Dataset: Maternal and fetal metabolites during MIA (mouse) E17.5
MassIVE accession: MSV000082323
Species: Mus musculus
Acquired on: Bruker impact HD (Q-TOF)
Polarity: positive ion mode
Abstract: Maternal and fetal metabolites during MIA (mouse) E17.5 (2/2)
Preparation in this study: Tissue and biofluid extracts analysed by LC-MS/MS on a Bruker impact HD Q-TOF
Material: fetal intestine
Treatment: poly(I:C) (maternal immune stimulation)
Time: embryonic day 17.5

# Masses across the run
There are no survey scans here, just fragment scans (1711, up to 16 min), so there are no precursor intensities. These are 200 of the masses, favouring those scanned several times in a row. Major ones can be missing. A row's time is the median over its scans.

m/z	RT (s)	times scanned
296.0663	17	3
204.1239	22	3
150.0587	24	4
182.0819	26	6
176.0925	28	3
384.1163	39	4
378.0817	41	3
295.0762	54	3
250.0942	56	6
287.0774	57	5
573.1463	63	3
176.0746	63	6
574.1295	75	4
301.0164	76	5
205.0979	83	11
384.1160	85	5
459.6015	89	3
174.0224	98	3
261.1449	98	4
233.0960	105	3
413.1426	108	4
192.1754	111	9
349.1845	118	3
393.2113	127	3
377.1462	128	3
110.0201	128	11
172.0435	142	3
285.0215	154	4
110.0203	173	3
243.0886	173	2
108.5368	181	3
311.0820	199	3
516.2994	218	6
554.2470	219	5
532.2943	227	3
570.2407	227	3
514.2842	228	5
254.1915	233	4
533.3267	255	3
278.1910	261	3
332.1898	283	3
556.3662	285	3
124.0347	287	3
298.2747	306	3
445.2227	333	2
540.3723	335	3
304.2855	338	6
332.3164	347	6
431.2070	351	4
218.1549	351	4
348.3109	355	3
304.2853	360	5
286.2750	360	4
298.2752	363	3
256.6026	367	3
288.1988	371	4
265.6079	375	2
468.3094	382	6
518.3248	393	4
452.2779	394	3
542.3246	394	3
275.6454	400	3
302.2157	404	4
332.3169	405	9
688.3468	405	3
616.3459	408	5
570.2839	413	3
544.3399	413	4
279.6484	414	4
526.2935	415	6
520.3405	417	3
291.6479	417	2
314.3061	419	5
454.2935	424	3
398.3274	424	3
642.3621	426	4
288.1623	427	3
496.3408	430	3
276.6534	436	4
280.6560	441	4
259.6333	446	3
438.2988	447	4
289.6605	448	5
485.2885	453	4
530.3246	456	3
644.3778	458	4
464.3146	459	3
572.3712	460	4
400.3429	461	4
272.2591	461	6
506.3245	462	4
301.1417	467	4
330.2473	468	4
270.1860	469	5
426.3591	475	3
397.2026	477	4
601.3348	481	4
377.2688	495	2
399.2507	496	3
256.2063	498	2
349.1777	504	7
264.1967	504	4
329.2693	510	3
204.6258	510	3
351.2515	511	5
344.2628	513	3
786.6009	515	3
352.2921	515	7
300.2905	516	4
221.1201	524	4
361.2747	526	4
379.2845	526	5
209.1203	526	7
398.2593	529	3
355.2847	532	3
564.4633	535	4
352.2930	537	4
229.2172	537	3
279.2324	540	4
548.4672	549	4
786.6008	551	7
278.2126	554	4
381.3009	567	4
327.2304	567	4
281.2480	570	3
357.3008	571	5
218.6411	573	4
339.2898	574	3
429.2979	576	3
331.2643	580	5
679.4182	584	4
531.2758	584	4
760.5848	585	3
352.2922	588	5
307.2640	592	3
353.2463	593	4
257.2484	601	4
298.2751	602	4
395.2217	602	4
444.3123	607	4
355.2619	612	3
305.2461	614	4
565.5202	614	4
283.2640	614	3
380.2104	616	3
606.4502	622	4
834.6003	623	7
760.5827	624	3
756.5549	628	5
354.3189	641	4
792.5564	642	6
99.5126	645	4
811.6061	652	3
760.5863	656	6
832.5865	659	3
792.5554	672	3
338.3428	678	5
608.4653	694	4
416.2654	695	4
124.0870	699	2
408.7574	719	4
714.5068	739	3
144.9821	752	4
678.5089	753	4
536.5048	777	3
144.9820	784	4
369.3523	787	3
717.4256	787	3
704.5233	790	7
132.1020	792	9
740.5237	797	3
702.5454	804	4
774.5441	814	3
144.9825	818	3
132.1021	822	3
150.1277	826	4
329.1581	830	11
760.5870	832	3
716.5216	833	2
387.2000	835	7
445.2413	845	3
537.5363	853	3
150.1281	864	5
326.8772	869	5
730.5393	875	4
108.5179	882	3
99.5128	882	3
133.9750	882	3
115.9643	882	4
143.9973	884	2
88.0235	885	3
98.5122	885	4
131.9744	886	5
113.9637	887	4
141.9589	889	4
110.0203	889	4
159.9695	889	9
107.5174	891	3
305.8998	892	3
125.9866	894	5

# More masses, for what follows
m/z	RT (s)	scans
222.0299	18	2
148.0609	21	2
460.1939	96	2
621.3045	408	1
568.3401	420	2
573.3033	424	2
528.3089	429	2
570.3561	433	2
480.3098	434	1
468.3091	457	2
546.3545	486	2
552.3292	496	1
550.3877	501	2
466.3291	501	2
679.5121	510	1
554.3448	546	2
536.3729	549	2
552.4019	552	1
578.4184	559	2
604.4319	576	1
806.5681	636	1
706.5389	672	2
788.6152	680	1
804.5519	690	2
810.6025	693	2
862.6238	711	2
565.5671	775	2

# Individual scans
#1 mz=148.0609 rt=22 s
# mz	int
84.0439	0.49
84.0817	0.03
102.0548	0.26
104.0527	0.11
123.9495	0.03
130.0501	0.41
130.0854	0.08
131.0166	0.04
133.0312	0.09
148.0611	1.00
glutamic acid, NC(CCC(=O)O)C(=O)O; C5H9NO4, [M+H]+. No standard was run.
Structure candidates for C5H9NO4 [M+H]+, most likely first:
  glutamic acid, NC(CCC(=O)O)C(=O)O 0.94
  other 0.06
Assigned peaks:
  m/z 148.0611 C5H10NO4+ precursor
  m/z 130.0501 C5H8NO3+
  m/z 102.0548 C4H8NO2+
  m/z 84.0439 C4H6NO+

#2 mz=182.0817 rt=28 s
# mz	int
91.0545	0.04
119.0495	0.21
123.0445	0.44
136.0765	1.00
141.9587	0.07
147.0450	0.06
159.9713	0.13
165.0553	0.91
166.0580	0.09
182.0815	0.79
Level 2: Tyrosine | C9H11NO3 | [M+H]+ | NC(Cc1ccc(O)cc1)C(=O)O.
Assigned peaks:
  m/z 182.0815 C9H12NO3+ precursor
  m/z 165.0553 C9H9O3+
  m/z 147.0450 C9H7O2+
  m/z 136.0765 C8H10NO+
  m/z 123.0445 C7H7O2+
  m/z 119.0495 C8H7O+
  m/z 91.0545 C7H7+

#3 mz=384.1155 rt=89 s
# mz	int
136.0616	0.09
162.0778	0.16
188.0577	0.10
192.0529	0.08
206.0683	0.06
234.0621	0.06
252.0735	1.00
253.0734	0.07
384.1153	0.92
[M+H]+ of S-N6-succinyladenosine (C14H17N5O8); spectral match. O=C(O)CC(Nc1ncnc2c1ncn2C1OC(CO)C(O)C1O)C(=O)O.
Assigned peaks:
  m/z 384.1153 C14H18N5O8+ precursor
  m/z 253.0734 C13H9N4O2+
  m/z 252.0735 C9H10N5O4+
  m/z 206.0683 C8H8N5O2+
  m/z 192.0529 C7H6N5O2+
  m/z 188.0577 C8H6N5O+
  m/z 162.0778 C7H8N5+

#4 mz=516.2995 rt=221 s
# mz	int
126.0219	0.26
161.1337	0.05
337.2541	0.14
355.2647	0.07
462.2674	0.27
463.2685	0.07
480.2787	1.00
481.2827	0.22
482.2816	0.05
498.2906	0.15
C26H45NO7S, seen as [M+H]+. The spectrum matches taurohyocholic acid, CC(CCC(=O)NCCS(=O)(=O)O)C1CCC2C3C(O)C(O)C4CC(O)CCC4(C)C3CCC12C (MSI level 2).
Assigned peaks:
  m/z 498.2906 C26H44NO6S+
  m/z 480.2787 C26H42NO5S+
  m/z 462.2674 C26H40NO4S+
  m/z 337.2541 C24H33O+
  m/z 126.0219 C2H8NO3S+

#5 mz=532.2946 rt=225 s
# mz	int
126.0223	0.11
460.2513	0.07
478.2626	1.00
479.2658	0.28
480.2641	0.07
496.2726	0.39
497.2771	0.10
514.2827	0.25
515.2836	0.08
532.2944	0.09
[M+H]+ of C26H45NO8S; a weak lead is CC(CC(O)C(=O)NCCS(=O)(=O)O)C1CCC2C3C(O)CC4CC(O)CCC4(C)C3CC(O)C12C or something close to it. Likely class: Steroids and steroid derivatives.
Structure candidates for C26H45NO8S [M+H]+, most likely first:
  CC(CC(O)C(=O)NCCS(=O)(=O)O)C1CCC2C3C(O)CC4CC(O)CCC4(C)C3CC(O)C12C 0.16
  CC(CC(O)C(=O)NCCS(=O)(=O)O)C1CC(O)C2C3C(O)CC4CC(O)CCC4(C)C3CCC12C 0.03
  other 0.81
Assigned peaks:
  m/z 532.2944 C26H46NO8S+ precursor
  m/z 514.2827 C26H44NO7S+
  m/z 496.2726 C26H42NO6S+
  m/z 480.2641 C22H42NO8S+
  m/z 478.2626 C26H40NO5S+
  m/z 460.2513 C26H38NO4S+
  m/z 126.0223 C2H8NO3S+

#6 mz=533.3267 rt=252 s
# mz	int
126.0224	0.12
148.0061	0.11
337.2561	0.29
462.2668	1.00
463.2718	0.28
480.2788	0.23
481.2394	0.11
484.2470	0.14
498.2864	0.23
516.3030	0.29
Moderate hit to Taurocholic acid, CC(CCC(=O)NCCS(=O)(=O)O)C1CCC2C3C(O)CC4CC(O)CCC4(C)C3CC(O)C12C; C26H45NO7S as [M+NH4]+. The formula is firmer than the structure.
Assigned peaks:
  m/z 516.3030 C26H46NO7S+
  m/z 498.2864 C26H44NO6S+
  m/z 480.2788 C26H42NO5S+
  m/z 462.2668 C26H40NO4S+
  m/z 337.2561 C21H37OS+
  m/z 126.0224 C2H8NO3S+

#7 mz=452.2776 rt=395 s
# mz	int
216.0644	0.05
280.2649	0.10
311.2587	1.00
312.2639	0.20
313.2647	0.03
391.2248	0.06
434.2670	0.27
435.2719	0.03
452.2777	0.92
Fragments are those of a lysophosphatidylethanolamine. Mass fits LPE 16:1, C21H42NO7P, as [M+H]+.
Assigned peaks:
  m/z 452.2777 C21H43NO7P+ precursor
  m/z 434.2670 C21H41NO6P+
  m/z 391.2248 C19H36O6P+
  m/z 311.2587 C19H35O3+
  m/z 280.2649 C18H34NO+
  m/z 216.0644 C5H15NO6P+

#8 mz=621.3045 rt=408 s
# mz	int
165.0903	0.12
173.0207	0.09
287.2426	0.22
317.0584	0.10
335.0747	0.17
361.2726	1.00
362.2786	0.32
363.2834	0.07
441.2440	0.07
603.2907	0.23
Probably LPI 20:4, C29H49O12P, as [M+H]+.
Assigned peaks:
  m/z 603.2907 C29H48O11P+
  m/z 361.2726 C23H37O3+
  m/z 173.0207 C3H10O6P+
  m/z 165.0903 C10H13O2+

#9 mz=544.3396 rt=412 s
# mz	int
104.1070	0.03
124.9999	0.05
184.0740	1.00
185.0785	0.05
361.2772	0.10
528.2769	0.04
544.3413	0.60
[M+H]+ of LPC 20:4, C28H50NO7P (rule-based lipid annotation).
Assigned peaks:
  m/z 544.3413 C28H51NO7P+ precursor
  m/z 184.0740 C5H15NO4P+
  m/z 124.9999 C2H6O4P+

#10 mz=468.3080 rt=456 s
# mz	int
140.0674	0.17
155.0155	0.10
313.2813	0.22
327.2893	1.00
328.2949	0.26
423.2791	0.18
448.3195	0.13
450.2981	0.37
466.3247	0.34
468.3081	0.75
lysophosphatidylethanolamine; LPE 17:0; C22H46NO7P; [M+H]+.
Assigned peaks:
  m/z 468.3081 C22H47NO7P+ precursor
  m/z 450.2981 C22H45NO6P+
  m/z 327.2893 C20H39O3+

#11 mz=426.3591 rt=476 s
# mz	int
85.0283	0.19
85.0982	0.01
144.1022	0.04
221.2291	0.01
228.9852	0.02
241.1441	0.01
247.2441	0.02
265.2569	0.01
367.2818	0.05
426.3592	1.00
[M+H]+ of CAR 18:1, C25H47NO4 (rule-based lipid annotation).
Assigned peaks:
  m/z 426.3592 C25H48NO4+ precursor
  m/z 247.2441 C18H31+
  m/z 241.1441 C13H21O4+
  m/z 144.1022 C7H14NO2+
  m/z 85.0283 C4H5O2+

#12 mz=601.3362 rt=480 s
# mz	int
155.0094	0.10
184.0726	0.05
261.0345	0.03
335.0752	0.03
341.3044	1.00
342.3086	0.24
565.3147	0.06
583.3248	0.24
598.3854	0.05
[M+H]+ of LPI 18:0, C27H53O12P.
Assigned peaks:
  m/z 583.3248 C27H52O11P+
  m/z 565.3147 C27H50O10P+
  m/z 341.3044 C21H41O3+

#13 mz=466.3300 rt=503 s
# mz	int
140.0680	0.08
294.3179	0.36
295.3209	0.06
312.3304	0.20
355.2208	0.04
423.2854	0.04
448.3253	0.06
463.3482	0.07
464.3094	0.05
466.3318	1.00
Tentatively the lipid LPE O-18:1 (C23H48NO6P, [M+H]+).

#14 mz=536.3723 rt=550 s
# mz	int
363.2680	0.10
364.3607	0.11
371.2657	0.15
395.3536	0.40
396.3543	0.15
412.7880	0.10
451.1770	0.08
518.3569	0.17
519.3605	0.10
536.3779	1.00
Level 3: LPE 22:1 | C27H54NO7P | [M+H]+. The chain is known only by its carbons and double bonds.
Assigned peaks:
  m/z 536.3779 C27H55NO7P+ precursor
  m/z 395.3536 C25H47O3+
  m/z 363.2680 C19H40O4P+

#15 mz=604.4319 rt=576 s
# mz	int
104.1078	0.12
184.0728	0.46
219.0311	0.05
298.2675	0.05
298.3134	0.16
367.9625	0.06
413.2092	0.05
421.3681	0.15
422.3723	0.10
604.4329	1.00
lysophosphatidylcholine; LPC 24:2; C32H62NO7P; [M+H]+.
Assigned peaks:
  m/z 604.4329 C32H63NO7P+ precursor
  m/z 421.3681 C27H49O3+
  m/z 184.0728 C5H15NO4P+
  m/z 104.1078 C5H14NO+

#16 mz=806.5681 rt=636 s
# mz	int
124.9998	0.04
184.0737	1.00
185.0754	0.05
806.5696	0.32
Level 3: PC 38:6 | C46H80NO8P | [M+H]+.
Assigned peaks:
  m/z 806.5696 C46H81NO8P+ precursor
  m/z 184.0737 C5H15NO4P+

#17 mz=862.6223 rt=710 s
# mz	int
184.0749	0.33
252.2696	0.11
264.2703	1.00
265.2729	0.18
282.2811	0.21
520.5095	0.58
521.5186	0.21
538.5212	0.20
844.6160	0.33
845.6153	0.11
C46H87NO13, [M+H]+: Hex2Cer 18:1;O2/16:0 or an isomer (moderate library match).
Assigned peaks:
  m/z 844.6160 C46H86NO12+
  m/z 538.5212 C34H68NO3+
  m/z 520.5095 C34H66NO2+
  m/z 282.2811 C18H36NO+
  m/z 264.2703 C18H34N+
  m/z 252.2696 C17H34N+

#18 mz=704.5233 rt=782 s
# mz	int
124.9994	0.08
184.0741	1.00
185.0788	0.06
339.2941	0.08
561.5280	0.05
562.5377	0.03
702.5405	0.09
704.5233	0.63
phosphatidylcholine; PC 30:1; C38H74NO8P; [M+H]+. Sum composition; the individual chains are not resolved.
Assigned peaks:
  m/z 704.5233 C38H75NO8P+ precursor
  m/z 561.5280 C37H69O3+
  m/z 184.0741 C5H15NO4P+
  m/z 124.9994 C2H6O4P+

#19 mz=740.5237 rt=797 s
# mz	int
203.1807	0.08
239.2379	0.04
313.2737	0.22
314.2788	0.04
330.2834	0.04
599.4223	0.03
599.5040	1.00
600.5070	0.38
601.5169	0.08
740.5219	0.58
[M+H]+ of PE 36:4, C41H74NO8P (rule-based lipid annotation).
Assigned peaks:
  m/z 740.5219 C41H75NO8P+ precursor
  m/z 601.5169 C39H69O4+
  m/z 599.5040 C39H67O4+
  m/z 313.2737 C19H37O3+
  m/z 203.1807 C15H23+

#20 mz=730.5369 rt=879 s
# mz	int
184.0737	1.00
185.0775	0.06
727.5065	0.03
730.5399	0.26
[M+H]+ of PC 32:2, C40H76NO8P (rule-based lipid annotation).
Assigned peaks:
  m/z 730.5399 C40H77NO8P+ precursor
  m/z 184.0737 C5H15NO4P+

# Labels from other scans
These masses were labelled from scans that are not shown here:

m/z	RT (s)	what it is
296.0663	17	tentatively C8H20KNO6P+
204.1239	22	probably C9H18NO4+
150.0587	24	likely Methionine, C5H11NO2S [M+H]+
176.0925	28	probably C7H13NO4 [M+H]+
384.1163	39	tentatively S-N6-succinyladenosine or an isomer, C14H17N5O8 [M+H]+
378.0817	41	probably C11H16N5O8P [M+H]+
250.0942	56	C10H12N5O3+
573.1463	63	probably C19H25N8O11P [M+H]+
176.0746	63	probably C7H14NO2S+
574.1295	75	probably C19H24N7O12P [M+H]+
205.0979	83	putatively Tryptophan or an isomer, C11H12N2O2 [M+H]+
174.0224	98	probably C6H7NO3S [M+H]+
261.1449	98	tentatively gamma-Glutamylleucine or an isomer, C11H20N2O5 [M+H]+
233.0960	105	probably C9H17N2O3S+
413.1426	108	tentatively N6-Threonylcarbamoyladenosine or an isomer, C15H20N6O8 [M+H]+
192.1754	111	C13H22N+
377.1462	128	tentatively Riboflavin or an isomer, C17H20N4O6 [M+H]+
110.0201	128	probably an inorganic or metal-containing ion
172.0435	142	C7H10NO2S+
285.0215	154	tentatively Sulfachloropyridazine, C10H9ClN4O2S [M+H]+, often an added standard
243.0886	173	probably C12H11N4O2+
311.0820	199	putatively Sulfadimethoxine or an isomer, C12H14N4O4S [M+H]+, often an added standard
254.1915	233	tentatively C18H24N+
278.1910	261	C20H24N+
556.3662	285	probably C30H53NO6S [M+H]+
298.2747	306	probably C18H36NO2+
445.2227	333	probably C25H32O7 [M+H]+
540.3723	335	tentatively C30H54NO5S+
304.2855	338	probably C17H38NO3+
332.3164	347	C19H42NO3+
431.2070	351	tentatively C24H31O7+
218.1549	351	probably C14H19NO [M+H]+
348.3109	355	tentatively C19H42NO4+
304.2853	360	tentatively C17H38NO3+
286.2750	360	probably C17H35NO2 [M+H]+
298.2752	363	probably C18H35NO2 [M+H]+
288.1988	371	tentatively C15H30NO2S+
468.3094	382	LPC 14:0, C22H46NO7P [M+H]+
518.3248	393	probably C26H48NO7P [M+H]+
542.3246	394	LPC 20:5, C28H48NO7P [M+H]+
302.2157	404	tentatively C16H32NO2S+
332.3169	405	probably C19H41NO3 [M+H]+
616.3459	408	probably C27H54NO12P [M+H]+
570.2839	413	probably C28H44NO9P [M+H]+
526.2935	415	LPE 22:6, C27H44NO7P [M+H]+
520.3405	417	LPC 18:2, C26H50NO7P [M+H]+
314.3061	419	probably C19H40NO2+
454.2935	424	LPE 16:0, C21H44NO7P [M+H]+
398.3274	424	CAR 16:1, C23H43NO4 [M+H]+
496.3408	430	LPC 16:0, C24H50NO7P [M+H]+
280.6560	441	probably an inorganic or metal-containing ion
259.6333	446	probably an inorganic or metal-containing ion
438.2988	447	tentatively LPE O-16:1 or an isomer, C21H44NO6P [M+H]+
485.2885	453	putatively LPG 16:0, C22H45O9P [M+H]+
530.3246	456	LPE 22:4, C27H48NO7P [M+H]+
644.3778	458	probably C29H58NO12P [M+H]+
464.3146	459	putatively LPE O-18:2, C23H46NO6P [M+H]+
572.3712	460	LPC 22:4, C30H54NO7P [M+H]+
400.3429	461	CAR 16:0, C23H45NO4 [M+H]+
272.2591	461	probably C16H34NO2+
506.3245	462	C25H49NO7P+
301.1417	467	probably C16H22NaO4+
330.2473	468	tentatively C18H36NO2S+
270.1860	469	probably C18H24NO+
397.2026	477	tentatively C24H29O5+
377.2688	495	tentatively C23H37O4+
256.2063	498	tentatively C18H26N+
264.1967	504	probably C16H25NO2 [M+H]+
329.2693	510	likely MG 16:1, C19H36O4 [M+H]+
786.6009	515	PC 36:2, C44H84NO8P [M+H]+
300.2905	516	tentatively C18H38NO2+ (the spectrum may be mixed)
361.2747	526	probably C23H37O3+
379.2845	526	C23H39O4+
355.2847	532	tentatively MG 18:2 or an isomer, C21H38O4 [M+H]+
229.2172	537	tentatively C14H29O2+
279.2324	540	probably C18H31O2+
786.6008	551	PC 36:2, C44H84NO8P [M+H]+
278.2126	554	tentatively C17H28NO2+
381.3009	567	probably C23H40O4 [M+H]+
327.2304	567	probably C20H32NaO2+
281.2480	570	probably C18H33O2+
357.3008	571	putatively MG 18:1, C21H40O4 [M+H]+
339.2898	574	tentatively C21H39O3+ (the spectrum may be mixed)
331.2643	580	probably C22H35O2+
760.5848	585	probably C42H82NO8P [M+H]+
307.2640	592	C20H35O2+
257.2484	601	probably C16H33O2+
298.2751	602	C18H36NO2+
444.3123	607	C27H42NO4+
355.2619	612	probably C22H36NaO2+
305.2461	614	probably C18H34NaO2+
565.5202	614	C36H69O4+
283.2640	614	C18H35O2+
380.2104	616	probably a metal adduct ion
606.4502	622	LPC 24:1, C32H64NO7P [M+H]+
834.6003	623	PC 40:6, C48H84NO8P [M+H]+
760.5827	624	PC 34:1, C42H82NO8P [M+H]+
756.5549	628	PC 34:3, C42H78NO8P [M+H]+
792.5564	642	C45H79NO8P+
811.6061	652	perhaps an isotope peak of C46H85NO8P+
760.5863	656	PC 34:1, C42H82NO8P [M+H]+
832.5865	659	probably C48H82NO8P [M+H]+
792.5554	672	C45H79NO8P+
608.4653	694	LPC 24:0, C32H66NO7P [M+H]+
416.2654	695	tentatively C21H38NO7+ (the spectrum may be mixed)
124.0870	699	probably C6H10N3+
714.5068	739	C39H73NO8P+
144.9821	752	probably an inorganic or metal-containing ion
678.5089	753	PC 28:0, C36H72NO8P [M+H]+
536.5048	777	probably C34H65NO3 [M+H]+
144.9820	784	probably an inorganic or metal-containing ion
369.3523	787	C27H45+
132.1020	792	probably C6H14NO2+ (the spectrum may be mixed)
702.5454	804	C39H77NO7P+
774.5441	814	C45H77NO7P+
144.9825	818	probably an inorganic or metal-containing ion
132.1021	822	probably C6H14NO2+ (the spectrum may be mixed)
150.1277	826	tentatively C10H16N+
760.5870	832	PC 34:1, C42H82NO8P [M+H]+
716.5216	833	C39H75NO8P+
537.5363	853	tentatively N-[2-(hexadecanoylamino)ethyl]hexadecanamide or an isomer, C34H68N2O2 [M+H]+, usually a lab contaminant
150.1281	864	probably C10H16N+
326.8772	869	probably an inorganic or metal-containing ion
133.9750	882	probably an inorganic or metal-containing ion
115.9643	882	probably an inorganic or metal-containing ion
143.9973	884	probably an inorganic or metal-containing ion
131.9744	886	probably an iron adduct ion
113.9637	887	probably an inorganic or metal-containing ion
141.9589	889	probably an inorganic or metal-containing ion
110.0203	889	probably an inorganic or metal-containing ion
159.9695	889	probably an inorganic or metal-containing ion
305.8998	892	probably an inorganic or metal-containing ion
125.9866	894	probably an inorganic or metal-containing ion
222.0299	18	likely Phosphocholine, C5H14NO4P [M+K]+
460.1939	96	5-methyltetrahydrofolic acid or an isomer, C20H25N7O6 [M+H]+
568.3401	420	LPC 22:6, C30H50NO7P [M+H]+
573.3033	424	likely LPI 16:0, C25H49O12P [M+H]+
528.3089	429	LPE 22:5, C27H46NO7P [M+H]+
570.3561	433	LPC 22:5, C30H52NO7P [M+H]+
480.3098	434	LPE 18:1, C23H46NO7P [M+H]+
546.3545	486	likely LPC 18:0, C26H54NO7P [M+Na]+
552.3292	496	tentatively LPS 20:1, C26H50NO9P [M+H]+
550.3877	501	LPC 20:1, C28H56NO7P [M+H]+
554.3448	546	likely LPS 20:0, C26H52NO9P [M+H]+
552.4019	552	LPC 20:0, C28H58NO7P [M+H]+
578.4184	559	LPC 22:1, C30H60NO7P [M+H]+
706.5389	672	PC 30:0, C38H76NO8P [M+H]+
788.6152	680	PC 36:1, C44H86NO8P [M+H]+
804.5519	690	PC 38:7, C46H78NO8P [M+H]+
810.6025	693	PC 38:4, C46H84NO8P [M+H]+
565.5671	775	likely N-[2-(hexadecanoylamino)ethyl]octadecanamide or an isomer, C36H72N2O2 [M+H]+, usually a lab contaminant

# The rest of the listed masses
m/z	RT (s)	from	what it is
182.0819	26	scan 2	putatively Tyrosine, C9H11NO3 [M+H]+
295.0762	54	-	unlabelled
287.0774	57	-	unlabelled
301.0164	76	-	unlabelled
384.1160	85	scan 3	putatively S-N6-succinyladenosine, C14H17N5O8 [M+H]+
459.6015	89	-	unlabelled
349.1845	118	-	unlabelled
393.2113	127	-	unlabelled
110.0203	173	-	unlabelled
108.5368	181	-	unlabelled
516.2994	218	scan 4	putatively taurohyocholic acid, C26H45NO7S [M+H]+
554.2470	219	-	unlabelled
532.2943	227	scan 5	tentatively CC(CC(O)C(=O)NCCS(=O)(=O)O)C1CCC2C3C(O)CC4CC(O)CCC4(C)C3CC(O)C12C or an isomer, C26H45NO8S [M+H]+
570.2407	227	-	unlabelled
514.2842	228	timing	probably [M+H-H2O]+ of the molecule that gives 532.2943 (C26H45NO8S)
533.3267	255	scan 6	tentatively Taurocholic acid or an isomer, C26H45NO7S [M+NH4]+
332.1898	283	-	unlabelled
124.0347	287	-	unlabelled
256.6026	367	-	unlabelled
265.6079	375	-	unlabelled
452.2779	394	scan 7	LPE 16:1, C21H42NO7P [M+H]+
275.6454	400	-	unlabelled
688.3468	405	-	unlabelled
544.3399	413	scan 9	LPC 20:4, C28H50NO7P [M+H]+
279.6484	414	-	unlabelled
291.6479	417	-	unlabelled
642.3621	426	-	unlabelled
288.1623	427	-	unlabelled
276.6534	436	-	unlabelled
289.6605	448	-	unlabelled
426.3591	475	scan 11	CAR 18:1, C25H47NO4 [M+H]+
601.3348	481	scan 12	LPI 18:0, C27H53O12P [M+H]+
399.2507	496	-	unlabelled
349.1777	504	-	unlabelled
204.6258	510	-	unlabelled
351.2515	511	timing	probably [M+Na]+ of the molecule that gives 329.2693 (likely MG 16:1)
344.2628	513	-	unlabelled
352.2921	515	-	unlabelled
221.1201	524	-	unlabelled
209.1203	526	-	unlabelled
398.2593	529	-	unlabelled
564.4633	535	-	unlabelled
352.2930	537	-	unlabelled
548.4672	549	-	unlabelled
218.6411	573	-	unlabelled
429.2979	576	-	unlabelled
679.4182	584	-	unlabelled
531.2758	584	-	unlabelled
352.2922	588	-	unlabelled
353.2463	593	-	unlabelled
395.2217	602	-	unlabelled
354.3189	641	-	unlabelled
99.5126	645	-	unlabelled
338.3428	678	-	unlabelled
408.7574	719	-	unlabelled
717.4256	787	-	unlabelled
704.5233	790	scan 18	PC 30:1, C38H74NO8P [M+H]+
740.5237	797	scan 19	PE 36:4, C41H74NO8P [M+H]+
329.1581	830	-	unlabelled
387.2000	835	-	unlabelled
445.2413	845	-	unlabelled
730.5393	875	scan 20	PC 32:2, C40H76NO8P [M+H]+
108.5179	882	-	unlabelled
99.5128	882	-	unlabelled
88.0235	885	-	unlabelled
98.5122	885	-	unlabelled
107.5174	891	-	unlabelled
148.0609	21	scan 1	glutamic acid, C5H9NO4 [M+H]+
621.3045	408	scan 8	likely LPI 20:4, C29H49O12P [M+H]+
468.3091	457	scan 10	LPE 17:0, C22H46NO7P [M+H]+
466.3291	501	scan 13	tentatively LPE O-18:1, C23H48NO6P [M+H]+
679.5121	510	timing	probably [2M+Na]+ of the molecule that gives 329.2693 (likely MG 16:1)
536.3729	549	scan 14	LPE 22:1, C27H54NO7P [M+H]+
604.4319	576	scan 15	LPC 24:2, C32H62NO7P [M+H]+
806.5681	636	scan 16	PC 38:6, C46H80NO8P [M+H]+
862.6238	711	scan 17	tentatively Hex2Cer 18:1;O2/16:0 or an isomer, C46H87NO13 [M+H]+

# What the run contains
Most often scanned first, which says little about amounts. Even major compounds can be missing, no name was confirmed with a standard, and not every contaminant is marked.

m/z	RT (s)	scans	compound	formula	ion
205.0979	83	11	putatively Tryptophan or an isomer	C11H12N2O2	[M+H]+
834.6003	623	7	PC 40:6	C48H84NO8P	[M+H]+
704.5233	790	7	PC 30:1	C38H74NO8P	[M+H]+
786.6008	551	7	PC 36:2	C44H84NO8P	[M+H]+
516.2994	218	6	putatively taurohyocholic acid	C26H45NO7S	[M+H]+
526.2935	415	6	LPE 22:6	C27H44NO7P	[M+H]+
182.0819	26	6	putatively Tyrosine	C9H11NO3	[M+H]+
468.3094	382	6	LPC 14:0	C22H46NO7P	[M+H]+
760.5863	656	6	PC 34:1	C42H82NO8P	[M+H]+
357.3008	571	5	putatively MG 18:1	C21H40O4	[M+H]+
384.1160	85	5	putatively S-N6-succinyladenosine	C14H17N5O8	[M+H]+
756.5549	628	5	PC 34:3	C42H78NO8P	[M+H]+
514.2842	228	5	tentatively CC(CC(O)C(=O)NCCS(=O)(=O)O)C1CCC2C3C(O)CC4CC(O)CCC4(C)C3CC(O)C12C or an isomer	C26H45NO8S	probably [M+H-H2O]+
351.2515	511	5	likely MG 16:1	C19H36O4	probably [M+Na]+
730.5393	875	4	PC 32:2	C40H76NO8P	[M+H]+
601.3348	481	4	LPI 18:0	C27H53O12P	[M+H]+
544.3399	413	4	LPC 20:4	C28H50NO7P	[M+H]+
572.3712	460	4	LPC 22:4	C30H54NO7P	[M+H]+
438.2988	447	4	tentatively LPE O-16:1 or an isomer	C21H44NO6P	[M+H]+
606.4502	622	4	LPC 24:1	C32H64NO7P	[M+H]+
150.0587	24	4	likely Methionine	C5H11NO2S	[M+H]+
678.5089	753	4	PC 28:0	C36H72NO8P	[M+H]+
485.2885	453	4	putatively LPG 16:0	C22H45O9P	[M+H]+
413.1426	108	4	tentatively N6-Threonylcarbamoyladenosine or an isomer	C15H20N6O8	[M+H]+
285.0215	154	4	tentatively Sulfachloropyridazine, often an added standard	C10H9ClN4O2S	[M+H]+
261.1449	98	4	tentatively gamma-Glutamylleucine or an isomer	C11H20N2O5	[M+H]+
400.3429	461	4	CAR 16:0	C23H45NO4	[M+H]+
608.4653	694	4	LPC 24:0	C32H66NO7P	[M+H]+
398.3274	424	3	CAR 16:1	C23H43NO4	[M+H]+
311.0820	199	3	putatively Sulfadimethoxine or an isomer, often an added standard	C12H14N4O4S	[M+H]+
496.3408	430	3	LPC 16:0	C24H50NO7P	[M+H]+
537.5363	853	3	tentatively N-[2-(hexadecanoylamino)ethyl]hexadecanamide or an isomer, usually a lab contaminant	C34H68N2O2	[M+H]+
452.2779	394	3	LPE 16:1	C21H42NO7P	[M+H]+
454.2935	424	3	LPE 16:0	C21H44NO7P	[M+H]+
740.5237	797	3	PE 36:4	C41H74NO8P	[M+H]+
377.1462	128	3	tentatively Riboflavin or an isomer	C17H20N4O6	[M+H]+
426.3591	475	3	CAR 18:1	C25H47NO4	[M+H]+
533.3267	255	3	tentatively Taurocholic acid or an isomer	C26H45NO7S	[M+NH4]+
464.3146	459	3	putatively LPE O-18:2	C23H46NO6P	[M+H]+
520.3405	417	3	LPC 18:2	C26H50NO7P	[M+H]+
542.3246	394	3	LPC 20:5	C28H48NO7P	[M+H]+
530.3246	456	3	LPE 22:4	C27H48NO7P	[M+H]+
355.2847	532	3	tentatively MG 18:2 or an isomer	C21H38O4	[M+H]+
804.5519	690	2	PC 38:7	C46H78NO8P	[M+H]+
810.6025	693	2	PC 38:4	C46H84NO8P	[M+H]+
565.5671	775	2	likely N-[2-(hexadecanoylamino)ethyl]octadecanamide or an isomer, usually a lab contaminant	C36H72N2O2	[M+H]+
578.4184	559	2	LPC 22:1	C30H60NO7P	[M+H]+
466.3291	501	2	tentatively LPE O-18:1	C23H48NO6P	[M+H]+
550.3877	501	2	LPC 20:1	C28H56NO7P	[M+H]+
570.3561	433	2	LPC 22:5	C30H52NO7P	[M+H]+
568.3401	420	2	LPC 22:6	C30H50NO7P	[M+H]+
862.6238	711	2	tentatively Hex2Cer 18:1;O2/16:0 or an isomer	C46H87NO13	[M+H]+
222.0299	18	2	likely Phosphocholine	C5H14NO4P	[M+K]+
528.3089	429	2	LPE 22:5	C27H46NO7P	[M+H]+
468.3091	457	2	LPE 17:0	C22H46NO7P	[M+H]+
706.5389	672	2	PC 30:0	C38H76NO8P	[M+H]+
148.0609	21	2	glutamic acid	C5H9NO4	[M+H]+
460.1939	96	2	5-methyltetrahydrofolic acid or an isomer	C20H25N7O6	[M+H]+
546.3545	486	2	likely LPC 18:0	C26H54NO7P	[M+Na]+
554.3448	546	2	likely LPS 20:0	C26H52NO9P	[M+H]+
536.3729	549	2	LPE 22:1	C27H54NO7P	[M+H]+
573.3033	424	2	likely LPI 16:0	C25H49O12P	[M+H]+
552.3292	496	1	tentatively LPS 20:1	C26H50NO9P	[M+H]+
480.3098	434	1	LPE 18:1	C23H46NO7P	[M+H]+
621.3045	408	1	likely LPI 20:4	C29H49O12P	[M+H]+
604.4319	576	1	LPC 24:2	C32H62NO7P	[M+H]+
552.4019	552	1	LPC 20:0	C28H58NO7P	[M+H]+
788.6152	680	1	PC 36:1	C44H86NO8P	[M+H]+
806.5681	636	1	PC 38:6	C46H80NO8P	[M+H]+